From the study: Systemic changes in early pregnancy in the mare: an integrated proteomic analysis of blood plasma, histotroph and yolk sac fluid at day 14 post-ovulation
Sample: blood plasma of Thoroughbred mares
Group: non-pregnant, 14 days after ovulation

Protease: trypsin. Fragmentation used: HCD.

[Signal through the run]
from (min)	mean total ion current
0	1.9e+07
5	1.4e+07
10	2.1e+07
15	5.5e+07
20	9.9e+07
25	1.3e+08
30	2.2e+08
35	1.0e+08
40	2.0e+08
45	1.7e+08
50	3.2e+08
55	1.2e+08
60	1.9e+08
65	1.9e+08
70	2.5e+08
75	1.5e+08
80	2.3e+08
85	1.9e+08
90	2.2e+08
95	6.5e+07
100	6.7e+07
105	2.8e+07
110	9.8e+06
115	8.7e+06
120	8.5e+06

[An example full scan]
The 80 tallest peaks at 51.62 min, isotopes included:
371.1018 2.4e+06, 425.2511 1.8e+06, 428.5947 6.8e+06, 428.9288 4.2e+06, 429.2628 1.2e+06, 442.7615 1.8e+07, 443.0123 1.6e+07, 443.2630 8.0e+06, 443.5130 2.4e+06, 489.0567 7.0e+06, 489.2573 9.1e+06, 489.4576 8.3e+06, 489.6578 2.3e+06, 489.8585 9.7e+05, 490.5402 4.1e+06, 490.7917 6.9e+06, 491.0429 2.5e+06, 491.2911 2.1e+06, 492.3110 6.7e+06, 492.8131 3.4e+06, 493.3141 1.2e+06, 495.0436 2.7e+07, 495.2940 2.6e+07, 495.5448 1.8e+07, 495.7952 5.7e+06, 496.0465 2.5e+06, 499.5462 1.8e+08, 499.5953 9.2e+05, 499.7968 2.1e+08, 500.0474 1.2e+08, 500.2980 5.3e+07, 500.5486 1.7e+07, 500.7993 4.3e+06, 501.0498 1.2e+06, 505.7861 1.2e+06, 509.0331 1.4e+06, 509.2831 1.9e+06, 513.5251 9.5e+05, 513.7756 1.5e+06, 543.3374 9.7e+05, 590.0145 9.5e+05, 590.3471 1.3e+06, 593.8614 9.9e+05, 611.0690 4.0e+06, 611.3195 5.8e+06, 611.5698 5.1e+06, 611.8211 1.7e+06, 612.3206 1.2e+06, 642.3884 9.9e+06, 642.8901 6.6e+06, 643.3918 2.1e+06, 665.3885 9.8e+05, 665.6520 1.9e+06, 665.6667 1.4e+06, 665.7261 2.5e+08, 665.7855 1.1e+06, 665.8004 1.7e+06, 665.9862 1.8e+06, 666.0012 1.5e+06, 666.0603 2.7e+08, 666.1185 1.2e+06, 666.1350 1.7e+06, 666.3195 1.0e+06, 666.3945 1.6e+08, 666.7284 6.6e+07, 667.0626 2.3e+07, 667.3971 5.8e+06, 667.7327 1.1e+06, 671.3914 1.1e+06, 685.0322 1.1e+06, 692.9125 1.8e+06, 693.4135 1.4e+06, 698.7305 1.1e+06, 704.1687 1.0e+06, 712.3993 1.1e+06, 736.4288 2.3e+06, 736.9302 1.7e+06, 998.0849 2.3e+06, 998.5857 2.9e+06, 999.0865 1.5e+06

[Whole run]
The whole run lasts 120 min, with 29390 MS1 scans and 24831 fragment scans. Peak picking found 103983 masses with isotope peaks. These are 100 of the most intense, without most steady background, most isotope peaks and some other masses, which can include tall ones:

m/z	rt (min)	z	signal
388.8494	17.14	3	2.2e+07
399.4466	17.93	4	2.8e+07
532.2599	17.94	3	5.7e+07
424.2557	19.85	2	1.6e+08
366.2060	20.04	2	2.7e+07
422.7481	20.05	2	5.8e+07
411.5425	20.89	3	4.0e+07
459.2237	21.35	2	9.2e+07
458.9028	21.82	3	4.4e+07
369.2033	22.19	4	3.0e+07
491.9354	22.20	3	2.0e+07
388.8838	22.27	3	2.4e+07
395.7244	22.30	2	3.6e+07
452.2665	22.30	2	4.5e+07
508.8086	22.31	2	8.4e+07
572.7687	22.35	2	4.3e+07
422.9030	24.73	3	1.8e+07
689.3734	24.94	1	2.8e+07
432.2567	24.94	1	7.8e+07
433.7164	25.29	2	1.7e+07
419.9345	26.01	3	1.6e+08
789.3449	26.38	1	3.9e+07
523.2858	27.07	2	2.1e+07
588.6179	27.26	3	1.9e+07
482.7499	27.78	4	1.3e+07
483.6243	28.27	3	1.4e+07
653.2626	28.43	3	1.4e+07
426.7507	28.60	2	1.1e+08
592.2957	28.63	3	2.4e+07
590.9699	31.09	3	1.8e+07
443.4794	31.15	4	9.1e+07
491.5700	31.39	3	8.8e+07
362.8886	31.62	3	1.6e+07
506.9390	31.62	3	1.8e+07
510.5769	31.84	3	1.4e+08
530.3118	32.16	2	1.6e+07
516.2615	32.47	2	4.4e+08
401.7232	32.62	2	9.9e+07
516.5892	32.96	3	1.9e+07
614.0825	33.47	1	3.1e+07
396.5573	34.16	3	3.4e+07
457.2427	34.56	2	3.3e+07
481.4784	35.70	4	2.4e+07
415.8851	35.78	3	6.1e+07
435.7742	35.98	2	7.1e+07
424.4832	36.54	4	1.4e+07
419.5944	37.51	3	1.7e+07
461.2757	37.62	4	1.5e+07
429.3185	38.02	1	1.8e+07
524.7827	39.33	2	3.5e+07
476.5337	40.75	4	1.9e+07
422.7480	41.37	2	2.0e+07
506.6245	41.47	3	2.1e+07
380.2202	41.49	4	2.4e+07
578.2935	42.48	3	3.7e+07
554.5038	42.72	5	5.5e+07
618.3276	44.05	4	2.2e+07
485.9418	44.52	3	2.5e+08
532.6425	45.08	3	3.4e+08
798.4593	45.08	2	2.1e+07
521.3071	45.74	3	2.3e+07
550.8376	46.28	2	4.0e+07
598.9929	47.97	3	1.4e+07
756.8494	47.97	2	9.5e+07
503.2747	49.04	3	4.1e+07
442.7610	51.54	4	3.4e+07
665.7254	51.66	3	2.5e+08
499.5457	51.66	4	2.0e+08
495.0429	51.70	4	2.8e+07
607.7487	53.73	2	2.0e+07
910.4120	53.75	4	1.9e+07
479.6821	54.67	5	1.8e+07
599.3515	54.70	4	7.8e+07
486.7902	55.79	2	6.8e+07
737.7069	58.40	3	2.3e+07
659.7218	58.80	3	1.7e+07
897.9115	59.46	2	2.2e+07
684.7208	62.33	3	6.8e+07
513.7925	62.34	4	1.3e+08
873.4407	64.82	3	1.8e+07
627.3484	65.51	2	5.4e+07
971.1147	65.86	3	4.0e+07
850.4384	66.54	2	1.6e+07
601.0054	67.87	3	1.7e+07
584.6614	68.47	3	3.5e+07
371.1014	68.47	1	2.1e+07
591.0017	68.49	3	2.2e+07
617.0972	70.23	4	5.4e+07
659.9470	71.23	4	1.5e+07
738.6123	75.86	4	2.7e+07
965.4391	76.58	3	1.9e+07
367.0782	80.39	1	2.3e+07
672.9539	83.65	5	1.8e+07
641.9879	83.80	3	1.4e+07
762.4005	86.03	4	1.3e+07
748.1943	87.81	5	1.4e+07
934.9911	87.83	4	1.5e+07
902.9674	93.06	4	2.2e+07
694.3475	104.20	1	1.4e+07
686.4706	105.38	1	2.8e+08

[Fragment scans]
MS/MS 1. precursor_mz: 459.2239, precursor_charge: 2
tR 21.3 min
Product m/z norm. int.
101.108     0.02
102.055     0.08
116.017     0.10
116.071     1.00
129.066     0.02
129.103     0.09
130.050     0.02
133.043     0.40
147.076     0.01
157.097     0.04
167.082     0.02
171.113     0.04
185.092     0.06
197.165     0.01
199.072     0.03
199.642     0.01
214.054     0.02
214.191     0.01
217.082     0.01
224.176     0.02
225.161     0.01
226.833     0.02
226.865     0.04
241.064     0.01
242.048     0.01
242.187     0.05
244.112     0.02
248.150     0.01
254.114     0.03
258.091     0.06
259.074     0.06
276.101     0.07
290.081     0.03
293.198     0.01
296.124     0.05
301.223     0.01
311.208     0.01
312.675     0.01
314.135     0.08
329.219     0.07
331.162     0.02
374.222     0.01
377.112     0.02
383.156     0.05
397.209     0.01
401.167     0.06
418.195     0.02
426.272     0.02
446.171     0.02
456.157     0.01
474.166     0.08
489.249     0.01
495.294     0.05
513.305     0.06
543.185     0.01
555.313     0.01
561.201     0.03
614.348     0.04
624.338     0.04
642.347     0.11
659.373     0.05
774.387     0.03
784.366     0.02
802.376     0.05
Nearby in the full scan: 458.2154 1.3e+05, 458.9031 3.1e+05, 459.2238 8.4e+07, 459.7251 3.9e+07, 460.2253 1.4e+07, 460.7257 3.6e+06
Assigned peaks:
* 116.071 = y1 +P
* 276.101 = y2 +C(cam)
* 242.187 = b2 +KL
* 329.219 = b3 +S
* 426.272 = b4 +P
* 513.305 = b5 +S
* 642.347 = b6 +E
* 802.376 = b7 +C(cam)
* 258.091 = y2-H2O
* 474.166 = y4-H2O
* 224.176 = b2-H2O
* 225.161 = b2-NH3
* 311.208 = b3-H2O
* 495.294 = b5-H2O
* 248.150 = b5-H2O²⁺
* 624.338 = b6-H2O
* 312.675 = b6-H2O²⁺
* 784.366 = b7-H2O
* 101.108 = a1
* 214.191 = a2
* 301.223 = a3
* 614.348 = a6
* 774.387 = a7
* 157.097 = internal SP-CO
* 167.082 = internal SP-H2O
* 185.092 = internal SP
* 199.072 = internal SE-H2O
* 217.082 = internal SE
* 290.081 = internal EC(cam)
* 296.124 = internal PSE-H2O
* 314.135 = internal PSE
* 377.112 = internal SEC(cam)
* 401.167 = internal SPSE
* 102.055 = E immonium
* 133.043 = C(cam) immonium
Candidate: KLSPSEC(cam)P (confidence 99%)

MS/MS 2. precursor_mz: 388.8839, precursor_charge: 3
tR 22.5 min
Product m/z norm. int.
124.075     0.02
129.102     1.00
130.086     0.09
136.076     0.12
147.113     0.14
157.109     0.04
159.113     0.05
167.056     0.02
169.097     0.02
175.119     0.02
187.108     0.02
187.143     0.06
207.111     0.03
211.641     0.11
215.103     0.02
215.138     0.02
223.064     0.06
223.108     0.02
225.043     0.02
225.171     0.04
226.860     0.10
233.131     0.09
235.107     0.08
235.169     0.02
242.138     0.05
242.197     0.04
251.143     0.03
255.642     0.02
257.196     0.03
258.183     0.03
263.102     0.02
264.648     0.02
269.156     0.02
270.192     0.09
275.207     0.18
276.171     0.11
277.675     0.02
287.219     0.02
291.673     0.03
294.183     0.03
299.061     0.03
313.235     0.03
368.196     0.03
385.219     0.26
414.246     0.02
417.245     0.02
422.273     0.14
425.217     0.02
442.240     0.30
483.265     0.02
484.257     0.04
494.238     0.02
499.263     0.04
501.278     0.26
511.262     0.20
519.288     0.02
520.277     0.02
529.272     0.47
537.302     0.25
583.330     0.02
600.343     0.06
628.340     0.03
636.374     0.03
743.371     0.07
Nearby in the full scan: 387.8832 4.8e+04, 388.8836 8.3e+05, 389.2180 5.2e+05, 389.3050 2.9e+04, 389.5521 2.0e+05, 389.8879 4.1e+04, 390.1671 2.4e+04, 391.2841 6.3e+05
Assigned peaks:
* 147.113 = y1 +K
* 275.207 = y2 +K
* 422.273 = y3 +F
* 211.641 = y3²⁺
* 537.302 = y4 +D
* 269.156 = y4²⁺
* 636.374 = y5 +V
* 270.192 = b2 +RL
* 385.219 = b3 +D
* 442.240 = b4 +G
* 529.272 = b5 +S
* 628.340 = b6 +V
* 743.371 = b7 +D
* 129.102 = y1-H2O
* 130.086 = y1-NH3
* 257.196 = y2-H2O
* 258.183 = y2-NH3
* 519.288 = y4-H2O
* 520.277 = y4-NH3
* 368.196 = b3-NH3
* 425.217 = b4-NH3
* 511.262 = b5-H2O
* 242.197 = a2
* 414.246 = a4
* 501.278 = a5
* 600.343 = a6
* 159.113 = internal SV-CO
* 169.097 = internal SV-H2O
* 187.108 = internal SV
* 215.103 = internal VD
* 235.107 = internal DF-CO
* 263.102 = internal DF
* 276.171 = internal FK
Candidate: RLDGSVDFKK (confidence 99%)

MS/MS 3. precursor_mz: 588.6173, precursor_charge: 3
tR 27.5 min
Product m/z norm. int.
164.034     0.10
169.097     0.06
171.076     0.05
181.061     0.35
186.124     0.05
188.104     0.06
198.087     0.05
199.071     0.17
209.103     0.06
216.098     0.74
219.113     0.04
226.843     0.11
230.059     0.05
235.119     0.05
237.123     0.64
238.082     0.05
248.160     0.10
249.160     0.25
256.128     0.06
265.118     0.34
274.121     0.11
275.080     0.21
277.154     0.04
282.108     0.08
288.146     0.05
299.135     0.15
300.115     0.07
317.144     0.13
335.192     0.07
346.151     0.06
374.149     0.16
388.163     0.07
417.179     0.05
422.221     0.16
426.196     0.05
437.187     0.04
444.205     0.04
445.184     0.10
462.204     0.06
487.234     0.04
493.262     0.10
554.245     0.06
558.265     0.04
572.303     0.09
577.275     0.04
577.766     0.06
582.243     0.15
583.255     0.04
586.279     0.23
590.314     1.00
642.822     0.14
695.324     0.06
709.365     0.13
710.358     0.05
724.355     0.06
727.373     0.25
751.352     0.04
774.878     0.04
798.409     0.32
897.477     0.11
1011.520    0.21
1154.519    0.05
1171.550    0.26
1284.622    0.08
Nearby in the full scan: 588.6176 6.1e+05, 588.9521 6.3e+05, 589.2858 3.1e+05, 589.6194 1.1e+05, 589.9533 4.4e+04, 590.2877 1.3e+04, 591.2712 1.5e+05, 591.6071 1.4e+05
Assigned peaks:
* 248.160 = y2 +TK
* 335.192 = y3 +S
* 422.221 = y4 +S
* 493.262 = y5 +A
* 590.314 = y6 +P
* 727.373 = y7 +H
* 798.409 = y8 +A
* 897.477 = y9 +V
* 1011.520 = y10 +N
* 1171.550 = y11 +C(cam)
* 586.279 = y11²⁺
* 642.822 = y12²⁺ +I
* 724.355 = y13²⁺ +Y
* 774.878 = y14²⁺ +T
* 216.098 = b2 +SQ
* 317.144 = b3 +T
* 572.303 = y6-H2O
* 709.365 = y7-H2O
* 1154.519 = y11-NH3
* 577.275 = y11-H2O²⁺
* 577.766 = y11-NH3²⁺
* 198.087 = b2-H2O
* 199.071 = b2-NH3
* 299.135 = b3-H2O
* 300.115 = b3-NH3
* 188.104 = a2
* 169.097 = internal PA
* 209.103 = internal AH
* 235.119 = internal HP
* 237.123 = internal TY-CO
* 249.160 = internal YI-CO
* 256.128 = internal PAS
* 265.118 = internal TY
* 274.121 = internal IC(cam)
* 275.080 = internal C(cam)N
* 277.154 = internal YI
* 374.149 = internal C(cam)NV
* 388.163 = internal IC(cam)N
* 437.187 = internal YIC(cam)
* 444.205 = internal PASST
* 445.184 = internal C(cam)NVA
* 487.234 = internal IC(cam)NV
Candidate: SQTYIC(cam)NVAHPASSTK (confidence 99%)

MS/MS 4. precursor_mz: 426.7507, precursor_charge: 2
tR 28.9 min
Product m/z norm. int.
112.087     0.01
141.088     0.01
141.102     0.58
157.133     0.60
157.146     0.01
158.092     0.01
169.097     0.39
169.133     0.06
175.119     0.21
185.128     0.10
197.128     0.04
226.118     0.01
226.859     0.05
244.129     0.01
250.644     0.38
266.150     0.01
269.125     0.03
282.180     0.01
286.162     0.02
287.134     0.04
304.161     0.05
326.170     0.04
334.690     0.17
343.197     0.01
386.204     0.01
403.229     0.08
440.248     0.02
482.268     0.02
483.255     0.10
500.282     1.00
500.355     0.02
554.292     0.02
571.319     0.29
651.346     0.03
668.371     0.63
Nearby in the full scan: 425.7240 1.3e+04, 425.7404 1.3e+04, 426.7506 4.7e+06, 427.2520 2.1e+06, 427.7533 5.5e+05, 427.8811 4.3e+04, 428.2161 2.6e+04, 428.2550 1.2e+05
Assigned peaks:
* 175.119 = y1 +R
* 304.161 = y2 +E
* 403.229 = y3 +V
* 500.282 = y4 +P
* 250.644 = y4²⁺
* 571.319 = y5 +A
* 286.162 = y5²⁺
* 668.371 = y6 +P
* 334.690 = y6²⁺
* 185.128 = b2 +AL
* 282.180 = b3 +P
* 158.092 = y1-NH3
* 287.134 = y2-NH3
* 386.204 = y3-NH3
* 482.268 = y4-H2O
* 483.255 = y4-NH3
* 554.292 = y5-NH3
* 651.346 = y6-NH3
* 157.133 = a2
* 141.102 = internal PA-CO
* 169.097 = internal PA
* 169.133 = internal PV-CO
* 197.128 = internal PV
* 266.150 = internal PAP
* 326.170 = internal PVE
* 112.087 = R-NH3 immonium
Candidate: ALPAPVER (confidence 99%)

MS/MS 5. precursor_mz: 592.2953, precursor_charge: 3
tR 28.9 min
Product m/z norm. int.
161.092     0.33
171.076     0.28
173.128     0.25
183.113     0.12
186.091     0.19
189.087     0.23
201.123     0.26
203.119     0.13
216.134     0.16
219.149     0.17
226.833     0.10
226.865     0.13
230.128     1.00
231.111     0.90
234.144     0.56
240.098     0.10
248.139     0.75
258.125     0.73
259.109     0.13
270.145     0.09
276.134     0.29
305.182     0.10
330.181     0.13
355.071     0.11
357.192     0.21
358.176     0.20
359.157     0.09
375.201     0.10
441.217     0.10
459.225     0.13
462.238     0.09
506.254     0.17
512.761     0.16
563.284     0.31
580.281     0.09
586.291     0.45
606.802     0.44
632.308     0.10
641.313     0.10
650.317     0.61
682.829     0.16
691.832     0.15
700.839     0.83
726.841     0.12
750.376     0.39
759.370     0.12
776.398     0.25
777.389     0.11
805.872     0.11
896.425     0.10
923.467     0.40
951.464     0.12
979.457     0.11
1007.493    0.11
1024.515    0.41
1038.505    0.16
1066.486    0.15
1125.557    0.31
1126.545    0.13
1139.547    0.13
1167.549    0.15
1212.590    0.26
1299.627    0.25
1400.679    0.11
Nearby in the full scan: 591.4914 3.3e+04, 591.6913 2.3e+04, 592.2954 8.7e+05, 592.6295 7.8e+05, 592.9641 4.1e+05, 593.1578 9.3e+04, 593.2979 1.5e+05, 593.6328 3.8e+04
Assigned peaks:
* 234.144 = y2 +SK
* 305.182 = y3 +A
* 506.254 = y6 +GGS
* 776.398 = y8 +NR
* 923.467 = y9 +F
* 462.238 = y9²⁺
* 1024.515 = y10 +T
* 512.761 = y10²⁺
* 1125.557 = y11 +T
* 1212.590 = y12 +S
* 606.802 = y12²⁺
* 1299.627 = y13 +S
* 1400.679 = y14 +T
* 700.839 = y14²⁺
* 750.376 = y15²⁺ +V
* 276.134 = b2 +QF
* 375.201 = b3 +V
* 563.284 = b5 +TS
* 650.317 = b6 +S
* 216.134 = y2-H2O
* 759.370 = y8-NH3
* 1007.493 = y10-NH3
* 641.313 = y13-H2O²⁺
* 691.832 = y14-H2O²⁺
* 258.125 = b2-H2O
* 259.109 = b2-NH3
* 357.192 = b3-H2O
* 358.176 = b3-NH3
* 459.225 = b4-NH3
* 632.308 = b6-H2O
* 726.841 = b14-H2O²⁺
* 805.872 = b16-H2O²⁺
* 248.139 = a2
* 586.291 = precursor-H2O³⁺
* 161.092 = internal TS-CO
* 171.076 = internal TS-H2O
* 173.128 = internal VT-CO
* 183.113 = internal VT-H2O
* 189.087 = internal TS
* 201.123 = internal VT
Candidate: QFVTSSTTFNRGGSASK (confidence 99%)

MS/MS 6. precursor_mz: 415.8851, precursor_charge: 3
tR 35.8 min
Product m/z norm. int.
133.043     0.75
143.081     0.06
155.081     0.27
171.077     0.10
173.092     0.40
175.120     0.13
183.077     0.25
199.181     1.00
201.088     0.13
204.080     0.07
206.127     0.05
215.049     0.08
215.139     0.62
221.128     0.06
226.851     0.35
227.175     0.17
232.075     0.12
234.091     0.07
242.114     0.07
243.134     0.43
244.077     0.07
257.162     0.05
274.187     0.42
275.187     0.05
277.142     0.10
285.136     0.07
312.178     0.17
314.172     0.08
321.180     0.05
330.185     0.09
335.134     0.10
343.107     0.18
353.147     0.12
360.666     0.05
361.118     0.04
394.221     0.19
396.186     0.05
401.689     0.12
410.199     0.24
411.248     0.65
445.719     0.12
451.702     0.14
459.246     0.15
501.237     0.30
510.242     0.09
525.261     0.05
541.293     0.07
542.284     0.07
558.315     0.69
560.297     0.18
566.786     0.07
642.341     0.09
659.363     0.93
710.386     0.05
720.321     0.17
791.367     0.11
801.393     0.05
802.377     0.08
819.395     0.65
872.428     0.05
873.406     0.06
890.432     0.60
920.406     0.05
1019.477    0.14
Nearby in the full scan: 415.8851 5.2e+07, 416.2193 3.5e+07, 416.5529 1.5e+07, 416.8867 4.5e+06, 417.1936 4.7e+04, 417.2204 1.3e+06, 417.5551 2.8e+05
Assigned peaks:
* 274.187 = y2 +RV
* 411.248 = y3 +H
* 206.127 = y3²⁺
* 558.315 = y4 +F
* 659.363 = y5 +T
* 330.185 = y5²⁺
* 819.395 = y6 +C(cam)
* 410.199 = y6²⁺
* 890.432 = y7 +A
* 445.719 = y7²⁺
* 1019.477 = y8 +E
* 510.242 = y8²⁺
* 566.786 = y9²⁺ +L
* 227.175 = b2 +LL
* 257.162 = y2-NH3
* 394.221 = y3-NH3
* 541.293 = y4-NH3
* 642.341 = y5-NH3
* 321.180 = y5-H2O²⁺
* 401.689 = y6-NH3²⁺
* 872.428 = y7-H2O
* 873.406 = y7-NH3
* 501.237 = y8-H2O²⁺
* 199.181 = a2
* 173.092 = internal EA-CO
* 183.077 = internal EA-H2O
* 201.088 = internal EA
* 204.080 = internal AC(cam)-CO
* 215.139 = internal LE-CO
* 232.075 = internal AC(cam)
* 243.134 = internal LE
* 285.136 = internal FH
* 314.172 = internal LEA
* 343.107 = internal EAC(cam)-H2O
* 361.118 = internal EAC(cam)
* 542.284 = internal TFHR
* 133.043 = C(cam) immonium
Candidate: LLEAC(cam)TFHRV (confidence 99%)

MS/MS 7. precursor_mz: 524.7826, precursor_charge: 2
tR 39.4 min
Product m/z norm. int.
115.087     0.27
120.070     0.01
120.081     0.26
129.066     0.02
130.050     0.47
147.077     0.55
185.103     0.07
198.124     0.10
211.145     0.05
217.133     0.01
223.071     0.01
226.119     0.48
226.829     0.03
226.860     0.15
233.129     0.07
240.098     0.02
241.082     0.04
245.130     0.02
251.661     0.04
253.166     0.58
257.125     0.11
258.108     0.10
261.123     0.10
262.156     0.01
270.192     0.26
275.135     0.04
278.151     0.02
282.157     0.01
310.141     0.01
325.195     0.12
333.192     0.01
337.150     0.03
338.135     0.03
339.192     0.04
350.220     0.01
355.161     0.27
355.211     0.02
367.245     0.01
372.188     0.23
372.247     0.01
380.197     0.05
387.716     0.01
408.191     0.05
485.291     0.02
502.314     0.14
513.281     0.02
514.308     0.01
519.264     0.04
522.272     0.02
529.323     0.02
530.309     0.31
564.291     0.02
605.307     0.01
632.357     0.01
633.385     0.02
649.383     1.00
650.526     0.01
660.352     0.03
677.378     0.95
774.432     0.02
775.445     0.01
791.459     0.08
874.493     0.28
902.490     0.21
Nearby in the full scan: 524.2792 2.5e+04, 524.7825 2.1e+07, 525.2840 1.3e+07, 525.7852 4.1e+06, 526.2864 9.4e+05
Assigned peaks:
* 147.077 = y1 +Q
* 275.135 = y2 +Q
* 372.188 = y3 +P
* 270.192 = b2 +IR
* 367.245 = b3 +P
* 530.309 = b4 +Y
* 677.378 = b5 +F
* 339.192 = b5²⁺
* 774.432 = b6 +P
* 387.716 = b6²⁺
* 902.490 = b7 +Q
* 129.066 = y1-H2O
* 130.050 = y1-NH3
* 257.125 = y2-H2O
* 258.108 = y2-NH3
* 355.161 = y3-NH3
* 253.166 = b2-NH3
* 350.220 = b3-NH3
* 513.281 = b4-NH3
* 660.352 = b5-NH3
* 502.314 = a4
* 649.383 = a5
* 874.493 = a7
* 198.124 = internal PQ-CO
* 217.133 = internal FP-CO
* 226.119 = internal PQ
* 233.129 = internal PY-CO
* 245.130 = internal FP
* 261.123 = internal PY
* 408.191 = internal PYF
* 564.291 = internal RPYF
* 120.081 = F immonium
Candidate: IRPYFPQQ (confidence 98%)

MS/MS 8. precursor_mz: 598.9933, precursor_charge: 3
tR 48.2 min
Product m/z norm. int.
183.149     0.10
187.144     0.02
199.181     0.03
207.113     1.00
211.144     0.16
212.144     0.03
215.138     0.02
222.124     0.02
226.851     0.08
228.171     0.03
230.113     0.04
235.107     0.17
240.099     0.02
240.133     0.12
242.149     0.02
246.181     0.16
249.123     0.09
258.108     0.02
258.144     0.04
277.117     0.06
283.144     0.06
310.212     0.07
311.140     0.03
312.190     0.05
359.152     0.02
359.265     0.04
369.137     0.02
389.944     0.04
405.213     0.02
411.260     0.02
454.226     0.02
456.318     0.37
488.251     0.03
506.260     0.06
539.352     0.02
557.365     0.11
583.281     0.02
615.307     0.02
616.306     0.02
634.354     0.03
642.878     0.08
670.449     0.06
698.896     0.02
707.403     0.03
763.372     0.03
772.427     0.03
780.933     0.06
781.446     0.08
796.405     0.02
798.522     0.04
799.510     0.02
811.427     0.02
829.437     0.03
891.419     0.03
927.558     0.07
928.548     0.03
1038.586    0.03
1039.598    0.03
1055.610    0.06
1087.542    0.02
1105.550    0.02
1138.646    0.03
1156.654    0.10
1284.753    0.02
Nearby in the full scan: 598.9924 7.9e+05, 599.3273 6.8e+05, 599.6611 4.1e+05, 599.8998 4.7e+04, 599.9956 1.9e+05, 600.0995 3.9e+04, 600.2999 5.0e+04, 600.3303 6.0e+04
Assigned peaks:
* 246.181 = y2 +VK
* 359.265 = y3 +L
* 456.318 = y4 +P
* 557.365 = y5 +T
* 670.449 = y6 +L
* 927.558 = y8 +EQ
* 1055.610 = y9 +Q
* 1156.654 = y10 +T
* 1284.753 = y11 +K
* 642.878 = y11²⁺
* 707.403 = y12²⁺ +E
* 780.933 = y13²⁺ +F
* 235.107 = b2 +AY
* 228.171 = y2-H2O
* 539.352 = y5-H2O
* 1038.586 = y9-NH3
* 1138.646 = y10-H2O
* 772.427 = y13-NH3²⁺
* 207.113 = a2
* 183.149 = internal PL-CO
* 187.144 = internal LT-CO
* 211.144 = internal PL
* 215.138 = internal LT
* 230.113 = internal TQ
* 240.099 = internal QE-H2O
* 240.133 = internal EK-H2O
* 242.149 = internal QL
* 249.123 = internal FE-CO
* 258.108 = internal QE
* 258.144 = internal EK
* 277.117 = internal FE
* 283.144 = internal YF-CO
* 310.212 = internal PLV
* 311.140 = internal YF
* 312.190 = internal LTP
* 405.213 = internal FEK
* 411.260 = internal TPLV
* 506.260 = internal FEKT
* 1039.598 = y9-NH3 13C
Candidate: AYFEKTQEQLTPLVK (confidence 99%)

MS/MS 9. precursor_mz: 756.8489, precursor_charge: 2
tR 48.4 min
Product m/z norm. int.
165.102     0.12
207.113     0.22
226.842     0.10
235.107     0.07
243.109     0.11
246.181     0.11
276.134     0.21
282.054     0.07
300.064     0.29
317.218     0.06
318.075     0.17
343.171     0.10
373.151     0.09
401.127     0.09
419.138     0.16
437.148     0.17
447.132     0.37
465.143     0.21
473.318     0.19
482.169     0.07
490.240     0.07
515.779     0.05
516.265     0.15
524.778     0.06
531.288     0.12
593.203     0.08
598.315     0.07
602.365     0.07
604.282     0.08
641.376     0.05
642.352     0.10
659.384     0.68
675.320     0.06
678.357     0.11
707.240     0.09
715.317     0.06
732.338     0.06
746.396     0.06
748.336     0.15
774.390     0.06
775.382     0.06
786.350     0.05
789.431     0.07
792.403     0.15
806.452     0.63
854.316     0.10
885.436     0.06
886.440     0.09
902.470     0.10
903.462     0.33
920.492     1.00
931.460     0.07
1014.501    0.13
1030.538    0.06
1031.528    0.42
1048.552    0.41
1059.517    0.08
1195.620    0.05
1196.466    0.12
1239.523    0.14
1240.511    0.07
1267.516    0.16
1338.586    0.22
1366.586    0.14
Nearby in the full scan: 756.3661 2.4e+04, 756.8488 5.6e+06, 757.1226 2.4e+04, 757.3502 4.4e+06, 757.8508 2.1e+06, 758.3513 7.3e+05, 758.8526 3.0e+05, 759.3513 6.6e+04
Assigned peaks:
* 246.181 = y2 +VK
* 317.218 = y3 +A
* 473.318 = y4 +R
* 602.365 = y5 +E
* 659.384 = y6 +G
* 806.452 = y7 +F
* 920.492 = y8 +N
* 1048.552 = y9 +Q
* 524.778 = y9²⁺
* 1195.620 = y10 +F
* 598.315 = y10²⁺
* 318.075 = b3 +C(pyrocam)SS
* 465.143 = b4 +F
* 593.203 = b5 +Q
* 707.240 = b6 +N
* 854.316 = b7 +F
* 1196.466 = b10 +GER
* 1267.516 = b11 +A
* 1366.586 = b12 +V
* 641.376 = y6-H2O
* 642.352 = y6-NH3
* 789.431 = y7-NH3
* 903.462 = y8-NH3
* 1030.538 = y9-H2O
* 1031.528 = y9-NH3
* 515.779 = y9-H2O²⁺
* 516.265 = y9-NH3²⁺
* 300.064 = b3-H2O
* 447.132 = b4-H2O
* 437.148 = a4
* 1239.523 = a11
* 1338.586 = a12
* 748.336 = precursor-NH3²⁺
* 207.113 = internal SF-CO
* 235.107 = internal SF
* 243.109 = internal QN
* 276.134 = internal FQ
* 343.171 = internal GER
* 490.240 = internal FGER
Candidate: C(pyrocam)SSFQNFGERAVK (confidence 70%)

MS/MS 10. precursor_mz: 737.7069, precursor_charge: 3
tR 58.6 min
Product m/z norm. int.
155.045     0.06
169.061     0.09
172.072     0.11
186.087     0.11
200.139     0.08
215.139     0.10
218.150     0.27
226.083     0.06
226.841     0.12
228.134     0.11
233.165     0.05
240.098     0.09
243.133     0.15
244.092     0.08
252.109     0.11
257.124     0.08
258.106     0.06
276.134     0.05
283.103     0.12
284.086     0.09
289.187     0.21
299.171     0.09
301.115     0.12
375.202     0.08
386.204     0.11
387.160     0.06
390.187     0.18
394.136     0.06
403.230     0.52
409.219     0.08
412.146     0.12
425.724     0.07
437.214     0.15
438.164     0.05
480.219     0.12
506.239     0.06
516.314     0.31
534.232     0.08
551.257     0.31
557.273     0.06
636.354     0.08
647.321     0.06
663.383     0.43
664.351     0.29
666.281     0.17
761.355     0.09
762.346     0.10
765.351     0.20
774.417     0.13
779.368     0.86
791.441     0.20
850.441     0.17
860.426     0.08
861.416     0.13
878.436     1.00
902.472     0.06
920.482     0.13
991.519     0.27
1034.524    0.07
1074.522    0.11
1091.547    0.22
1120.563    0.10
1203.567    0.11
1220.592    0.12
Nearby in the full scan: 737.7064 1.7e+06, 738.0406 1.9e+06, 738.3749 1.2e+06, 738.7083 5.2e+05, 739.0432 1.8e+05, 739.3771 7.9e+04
Assigned peaks:
* 218.150 = y2 +AK
* 289.187 = y3 +A
* 403.230 = y4 +N
* 516.314 = y5 +I
* 663.383 = y6 +F
* 791.441 = y7 +Q
* 920.482 = y8 +E
* 1034.524 = y9 +N
* 1091.547 = y10 +G
* 1220.592 = y11 +E
* 437.214 = b4
* 551.257 = b5 +N
* 276.134 = b5²⁺
* 779.368 = b7 +ID
* 390.187 = b7²⁺
* 878.436 = b8 +V
* 991.519 = b9 +L
* 1120.563 = b10 +E
* 200.139 = y2-H2O
* 386.204 = y4-NH3
* 774.417 = y7-NH3
* 902.472 = y8-H2O
* 1074.522 = y10-NH3
* 1203.567 = y11-NH3
* 534.232 = b5-NH3
* 647.321 = b6-NH3
* 761.355 = b7-H2O
* 762.346 = b7-NH3
* 860.426 = b8-H2O
* 861.416 = b8-NH3
* 409.219 = a4
* 850.441 = a8
* 172.072 = internal GN
* 186.087 = internal NA
* 215.139 = internal LE-CO
* 226.083 = internal NE-H2O
* 228.134 = internal NI
* 240.098 = internal EQ-H2O
* 243.133 = internal LE
* 244.092 = internal NE
* 252.109 = internal HN
* 257.124 = internal NAA
* 258.106 = internal EQ
* 283.103 = internal EGN-H2O
* 299.171 = internal INA
* 301.115 = internal EGN
* 375.202 = internal FIN
* 480.219 = internal HNID
Candidate: LGEHNIDVLEGNEQFINAAK (confidence 99%)

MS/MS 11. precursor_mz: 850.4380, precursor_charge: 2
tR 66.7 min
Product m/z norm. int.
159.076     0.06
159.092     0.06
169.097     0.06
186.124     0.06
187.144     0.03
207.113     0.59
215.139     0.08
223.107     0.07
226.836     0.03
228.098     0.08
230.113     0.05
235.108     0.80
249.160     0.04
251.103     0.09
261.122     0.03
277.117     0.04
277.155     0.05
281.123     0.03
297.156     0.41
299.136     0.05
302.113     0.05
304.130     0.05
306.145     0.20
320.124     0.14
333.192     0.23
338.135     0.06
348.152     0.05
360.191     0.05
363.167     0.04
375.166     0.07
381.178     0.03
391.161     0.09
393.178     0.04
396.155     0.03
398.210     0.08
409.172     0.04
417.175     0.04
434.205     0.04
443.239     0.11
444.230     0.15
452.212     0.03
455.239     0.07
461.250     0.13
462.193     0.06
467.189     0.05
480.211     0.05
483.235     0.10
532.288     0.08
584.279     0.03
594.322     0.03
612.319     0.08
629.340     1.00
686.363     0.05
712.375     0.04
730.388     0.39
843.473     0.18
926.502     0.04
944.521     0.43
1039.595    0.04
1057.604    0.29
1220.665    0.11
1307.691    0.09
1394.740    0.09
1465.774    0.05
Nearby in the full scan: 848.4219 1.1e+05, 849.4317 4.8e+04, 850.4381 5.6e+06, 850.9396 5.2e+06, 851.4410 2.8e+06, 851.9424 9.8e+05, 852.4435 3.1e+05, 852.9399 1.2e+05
Assigned peaks:
* 333.192 = y2 +WK
* 461.250 = y3 +Q
* 532.288 = y4 +A
* 629.340 = y5 +P
* 730.388 = y6 +T
* 843.473 = y7 +L
* 944.521 = y8 +T
* 1057.604 = y9 +L
* 1220.665 = y10 +Y
* 1307.691 = y11 +S
* 1394.740 = y12 +S
* 1465.774 = y13 +A
* 235.108 = b2 +YA
* 306.145 = b3 +A
* 393.178 = b4 +S
* 480.211 = b5 +S
* 443.239 = y3-H2O
* 612.319 = y5-NH3
* 712.375 = y6-H2O
* 926.502 = y8-H2O
* 1039.595 = y9-H2O
* 375.166 = b4-H2O
* 207.113 = a2
* 452.212 = a5
* 159.076 = internal AS
* 169.097 = internal PA
* 187.144 = internal LT-CO
* 215.139 = internal LT
* 223.107 = internal SY-CO
* 230.113 = internal AAS
* 249.160 = internal YL-CO
* 251.103 = internal SY
* 277.155 = internal YL
* 297.156 = internal PAQ
* 320.124 = internal SSY-H2O
* 338.135 = internal SSY
* 409.172 = internal ASSY
* 483.235 = internal PAQW
* 159.092 = W immonium
Candidate: YAASSYLTLTPAQWK (confidence 99%)

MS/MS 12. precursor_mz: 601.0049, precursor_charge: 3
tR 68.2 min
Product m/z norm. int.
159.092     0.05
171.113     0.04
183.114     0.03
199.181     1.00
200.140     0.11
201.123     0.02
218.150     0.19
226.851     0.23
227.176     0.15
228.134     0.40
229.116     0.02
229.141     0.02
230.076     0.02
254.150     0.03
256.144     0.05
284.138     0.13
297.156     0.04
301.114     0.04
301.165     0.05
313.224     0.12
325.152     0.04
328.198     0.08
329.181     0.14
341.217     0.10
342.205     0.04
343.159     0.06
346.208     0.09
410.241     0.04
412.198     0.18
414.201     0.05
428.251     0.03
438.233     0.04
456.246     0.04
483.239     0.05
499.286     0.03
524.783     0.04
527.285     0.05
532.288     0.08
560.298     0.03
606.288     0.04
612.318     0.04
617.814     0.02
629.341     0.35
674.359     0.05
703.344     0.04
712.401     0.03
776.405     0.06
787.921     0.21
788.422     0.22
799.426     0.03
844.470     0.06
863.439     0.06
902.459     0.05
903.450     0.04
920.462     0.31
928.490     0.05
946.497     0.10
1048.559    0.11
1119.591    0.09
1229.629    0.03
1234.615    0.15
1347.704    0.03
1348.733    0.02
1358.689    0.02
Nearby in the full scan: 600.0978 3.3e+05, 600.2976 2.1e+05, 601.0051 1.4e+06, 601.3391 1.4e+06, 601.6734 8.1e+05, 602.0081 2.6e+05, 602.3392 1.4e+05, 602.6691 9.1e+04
Assigned peaks:
* 218.150 = y2 +AK
* 346.208 = y3 +Q
* 532.288 = y4 +W
* 629.341 = y5 +P
* 776.405 = y6 +F
* 863.439 = y7 +S
* 920.462 = y8 +G
* 1048.559 = y9 +K
* 524.783 = y9²⁺
* 1119.591 = y10 +A
* 560.298 = y10²⁺
* 1234.615 = y11 +D
* 617.814 = y11²⁺
* 1347.704 = y12 +L
* 674.359 = y12²⁺
* 787.921 = y15²⁺ +GGL
* 844.470 = y16²⁺ +I
* 227.176 = b2 +II
* 341.217 = b4 +GG
* 200.140 = y2-H2O
* 201.123 = y2-NH3
* 328.198 = y3-H2O
* 329.181 = y3-NH3
* 612.318 = y5-NH3
* 902.459 = y8-H2O
* 199.181 = a2
* 313.224 = a4
* 171.113 = internal IG
* 228.134 = internal IGG
* 229.116 = internal LD
* 256.144 = internal PW-CO
* 284.138 = internal PW
* 342.205 = internal LLD
* 412.198 = internal PWQ
* 428.251 = internal LDAK
* 483.239 = internal PWQA
* 159.092 = W immonium
* 788.422 = y15²⁺ 13C
Candidate: IIGGLLDAKGSFPWQAK (confidence 99%)

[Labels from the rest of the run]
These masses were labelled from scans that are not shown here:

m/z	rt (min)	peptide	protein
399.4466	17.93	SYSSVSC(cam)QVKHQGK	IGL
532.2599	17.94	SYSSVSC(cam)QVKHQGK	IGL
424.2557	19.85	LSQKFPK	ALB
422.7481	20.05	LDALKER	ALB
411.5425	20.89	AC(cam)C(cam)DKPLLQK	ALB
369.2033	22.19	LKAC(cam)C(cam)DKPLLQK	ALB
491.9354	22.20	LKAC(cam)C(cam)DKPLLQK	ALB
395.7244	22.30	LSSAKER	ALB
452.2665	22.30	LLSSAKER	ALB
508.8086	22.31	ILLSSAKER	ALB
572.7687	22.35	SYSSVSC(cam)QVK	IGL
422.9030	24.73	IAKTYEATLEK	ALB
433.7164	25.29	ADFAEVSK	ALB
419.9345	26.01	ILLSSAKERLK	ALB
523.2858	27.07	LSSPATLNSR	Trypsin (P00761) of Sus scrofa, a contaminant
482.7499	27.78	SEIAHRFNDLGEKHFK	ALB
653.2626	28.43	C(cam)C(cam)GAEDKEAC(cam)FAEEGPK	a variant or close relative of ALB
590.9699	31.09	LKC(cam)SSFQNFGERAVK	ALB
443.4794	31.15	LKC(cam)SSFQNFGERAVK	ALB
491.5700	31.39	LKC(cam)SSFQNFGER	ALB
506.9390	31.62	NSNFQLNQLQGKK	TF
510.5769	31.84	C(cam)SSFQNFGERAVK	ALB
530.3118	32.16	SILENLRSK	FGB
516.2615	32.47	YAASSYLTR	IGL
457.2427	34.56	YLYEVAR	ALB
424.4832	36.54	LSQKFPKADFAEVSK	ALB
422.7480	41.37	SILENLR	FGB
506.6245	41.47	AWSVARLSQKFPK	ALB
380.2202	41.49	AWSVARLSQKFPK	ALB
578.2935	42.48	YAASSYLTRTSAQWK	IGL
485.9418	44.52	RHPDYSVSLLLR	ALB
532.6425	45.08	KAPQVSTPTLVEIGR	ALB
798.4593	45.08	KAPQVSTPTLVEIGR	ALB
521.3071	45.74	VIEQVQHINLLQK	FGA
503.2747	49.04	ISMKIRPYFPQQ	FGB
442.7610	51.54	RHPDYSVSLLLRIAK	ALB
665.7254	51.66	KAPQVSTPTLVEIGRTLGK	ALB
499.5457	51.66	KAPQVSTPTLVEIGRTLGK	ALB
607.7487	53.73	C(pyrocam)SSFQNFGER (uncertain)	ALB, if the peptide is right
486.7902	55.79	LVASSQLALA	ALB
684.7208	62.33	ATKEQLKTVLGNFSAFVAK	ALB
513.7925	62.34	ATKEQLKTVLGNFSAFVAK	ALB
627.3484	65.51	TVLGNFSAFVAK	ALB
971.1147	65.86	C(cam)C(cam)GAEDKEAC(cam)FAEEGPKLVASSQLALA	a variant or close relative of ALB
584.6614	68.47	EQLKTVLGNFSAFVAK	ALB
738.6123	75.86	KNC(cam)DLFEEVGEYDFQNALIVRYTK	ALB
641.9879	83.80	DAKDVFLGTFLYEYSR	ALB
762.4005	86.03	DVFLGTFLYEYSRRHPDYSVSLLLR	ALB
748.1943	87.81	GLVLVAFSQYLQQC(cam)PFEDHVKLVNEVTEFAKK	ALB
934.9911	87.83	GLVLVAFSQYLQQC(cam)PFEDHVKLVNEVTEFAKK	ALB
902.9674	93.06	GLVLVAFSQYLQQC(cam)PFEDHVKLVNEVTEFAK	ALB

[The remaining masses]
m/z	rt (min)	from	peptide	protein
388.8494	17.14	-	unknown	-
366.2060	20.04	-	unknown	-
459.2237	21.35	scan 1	KLSPSEC(cam)P	Ig-like domain-containing protein (A0A9L0TM00)
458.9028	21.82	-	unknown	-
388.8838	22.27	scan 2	RLDGSVDFKK	FGG
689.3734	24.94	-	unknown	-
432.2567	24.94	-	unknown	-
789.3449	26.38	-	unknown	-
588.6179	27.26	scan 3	SQTYIC(cam)NVAHPASSTK	IGHM
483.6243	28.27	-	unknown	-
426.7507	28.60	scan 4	ALPAPVER	IGHM
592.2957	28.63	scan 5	QFVTSSTTFNRGGSASK	FGA
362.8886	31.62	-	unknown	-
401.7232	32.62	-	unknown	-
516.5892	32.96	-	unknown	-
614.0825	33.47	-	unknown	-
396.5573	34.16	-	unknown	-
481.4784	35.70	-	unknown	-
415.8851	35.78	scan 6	LLEAC(cam)TFHRV	TF
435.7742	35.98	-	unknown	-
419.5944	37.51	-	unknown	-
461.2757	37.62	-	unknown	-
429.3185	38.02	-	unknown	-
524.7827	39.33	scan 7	IRPYFPQQ	FGB
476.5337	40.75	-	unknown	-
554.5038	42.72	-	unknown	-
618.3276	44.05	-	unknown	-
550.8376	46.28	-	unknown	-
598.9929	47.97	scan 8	AYFEKTQEQLTPLVK	APOA2
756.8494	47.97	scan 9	C(pyrocam)SSFQNFGERAVK (uncertain)	ALB, if the peptide is right
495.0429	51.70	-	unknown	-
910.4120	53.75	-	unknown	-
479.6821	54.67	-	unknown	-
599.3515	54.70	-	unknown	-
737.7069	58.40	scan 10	LGEHNIDVLEGNEQFINAAK	Trypsin (P00761) of Sus scrofa, a contaminant
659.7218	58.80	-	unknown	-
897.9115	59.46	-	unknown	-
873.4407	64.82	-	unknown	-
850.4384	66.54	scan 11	YAASSYLTLTPAQWK	a variant or close relative of IGL
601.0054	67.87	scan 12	IIGGLLDAKGSFPWQAK	Haptoglobin (F6XWM5)
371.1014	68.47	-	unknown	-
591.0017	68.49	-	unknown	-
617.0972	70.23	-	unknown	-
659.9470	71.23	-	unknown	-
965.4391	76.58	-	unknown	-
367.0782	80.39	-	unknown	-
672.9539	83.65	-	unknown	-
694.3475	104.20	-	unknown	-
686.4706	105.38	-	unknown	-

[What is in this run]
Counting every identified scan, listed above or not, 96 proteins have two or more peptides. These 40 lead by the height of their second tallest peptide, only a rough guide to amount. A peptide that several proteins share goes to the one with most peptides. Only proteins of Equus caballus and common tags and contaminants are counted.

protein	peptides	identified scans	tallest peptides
Albumin (ALB, P35747)	157	551	3.4e+08 2.5e+08 2.5e+08
Immmunoglobulin lambda light chain variable region (IGL, A0A0A1E6K4)	52	115	4.4e+08 5.7e+07 4.9e+07
Fibrinogen beta chain (FGB, F6PH38)	31	53	4.1e+07 3.5e+07 2.0e+07
Fibrinogen alpha chain (FGA, A0A3Q2HTG2)	57	106	2.4e+07 2.3e+07 1.1e+07
Trypsin (P00761, Sus scrofa), a common contaminant	11	35	6.7e+07 2.3e+07 2.1e+07
Serotransferrin (TF, P27425)	78	107	6.1e+07 1.8e+07 1.1e+07
Fibrinogen gamma chain (FGG, F6W2Y1)	46	71	2.4e+07 1.6e+07 1.1e+07
Haptoglobin (LOC100067869, F6XWM5)	17	31	1.7e+07 1.2e+07 7.3e+06
Ig-like domain-containing protein (A0A9L0TM00)	4	6	9.2e+07 1.0e+07 5.1e+06
Immunoglobulin heavy constant mu (IGHM, H9GZQ9)	37	50	1.1e+08 9.1e+06 7.7e+06
Immunoglobulin heavy constant mu (IGHM, A0A5F5PLA4)	22	31	1.9e+07 7.5e+06 2.9e+06
Serpin family A member 1 (SERPINA1, A0A5F5PRE7)	34	58	8.9e+06 7.0e+06 5.8e+06
Apolipoprotein A-I (APOA1, A0A9L0RR06)	26	35	1.2e+07 7.0e+06 6.3e+06
Apolipoprotein A-II (APOA2, A0A9L0R4P3)	14	21	1.4e+07 7.0e+06 6.3e+06
Carboxylic ester hydrolase (LOC100050685, A0A9L0SFT5)	19	27	7.0e+06 5.7e+06 3.3e+06
Alpha-1-B glycoprotein (A1BG, F6VJR6)	18	23	5.6e+06 4.6e+06 2.3e+06
Histidine-rich glycoprotein (hrg, A0A915VF08)	14	17	4.1e+06 3.8e+06 9.9e+05
Alpha-2-macroglobulin (A2M, F6RI47)	54	73	7.9e+06 3.4e+06 2.8e+06
Apolipoprotein A-I (APOA1, F6Z2L5)	6	9	1.3e+07 2.7e+06 1.5e+06
Fibronectin (FN1, Q28377)	24	29	2.7e+06 2.5e+06 1.7e+06
Transferrin (Q9TQW8)	3	6	6.9e+06 2.4e+06 1.1e+05
Ig-like domain-containing protein (A0A3Q2LJM7)	4	5	6.8e+06 2.1e+06 1.3e+06
Inter-alpha-trypsin inhibitor heavy chain H1 (ITIH1, A0A9L0S1S1)	19	20	4.8e+06 1.8e+06 9.1e+05
Plasminogen (PLG, A0A9L0SQ87)	24	31	1.7e+06 1.6e+06 1.5e+06
Immunoglobulin heavy constant mu (IGHM, A0A3Q2I9S7)	13	19	1.7e+06 1.6e+06 1.6e+06
Hemoglobin subunit alpha (HBA, P01958)	6	7	1.8e+06 1.6e+06 6.9e+05
Complement factor B (CFB, A0A3Q2IDD2)	16	19	1.7e+06 1.5e+06 1.4e+06
Antithrombin-III (SERPINC1, A0A9L0S3J2)	16	19	3.0e+06 1.5e+06 1.3e+06
Albumin (ALB, P02769, Bos taurus), a common contaminant	21	22	2.1e+06 1.3e+06 1.2e+06
Complement factor I (CFI, A0A9L0RE17)	8	8	1.8e+06 1.3e+06 2.3e+05
Ig mu chain C region (IGHM, A0A3Q2H908)	16	24	4.6e+06 1.2e+06 1.0e+06
Complement C3 (C3, A0A9L0RG95)	28	30	1.3e+06 1.1e+06 8.1e+05
Prothrombin (F2, F7BFJ1)	8	8	1.0e+06 9.7e+05 7.2e+05
Hemopexin (HPX, F6X1I8)	8	10	1.7e+06 9.3e+05 2.1e+05
Inter-alpha-trypsin inhibitor heavy chain 2 (ITIH2, F7DAF6)	24	24	1.4e+06 9.1e+05 6.9e+05
Protein AMBP (AMBP, A0A5F5PEG5)	5	6	2.1e+06 8.6e+05 7.0e+05
Gelsolin (GSN, Q28372)	10	10	8.2e+05 7.5e+05 4.2e+05
Ig-like domain-containing protein (A0A9L0SDG9)	2	2	8.2e+05 6.9e+05
Hemoglobin subunit beta (HBB, P02062)	8	9	1.5e+06 6.5e+05 5.8e+05
Apolipoprotein A-IV (APOA4, F6RZ27)	7	7	8.3e+05 6.5e+05 2.2e+05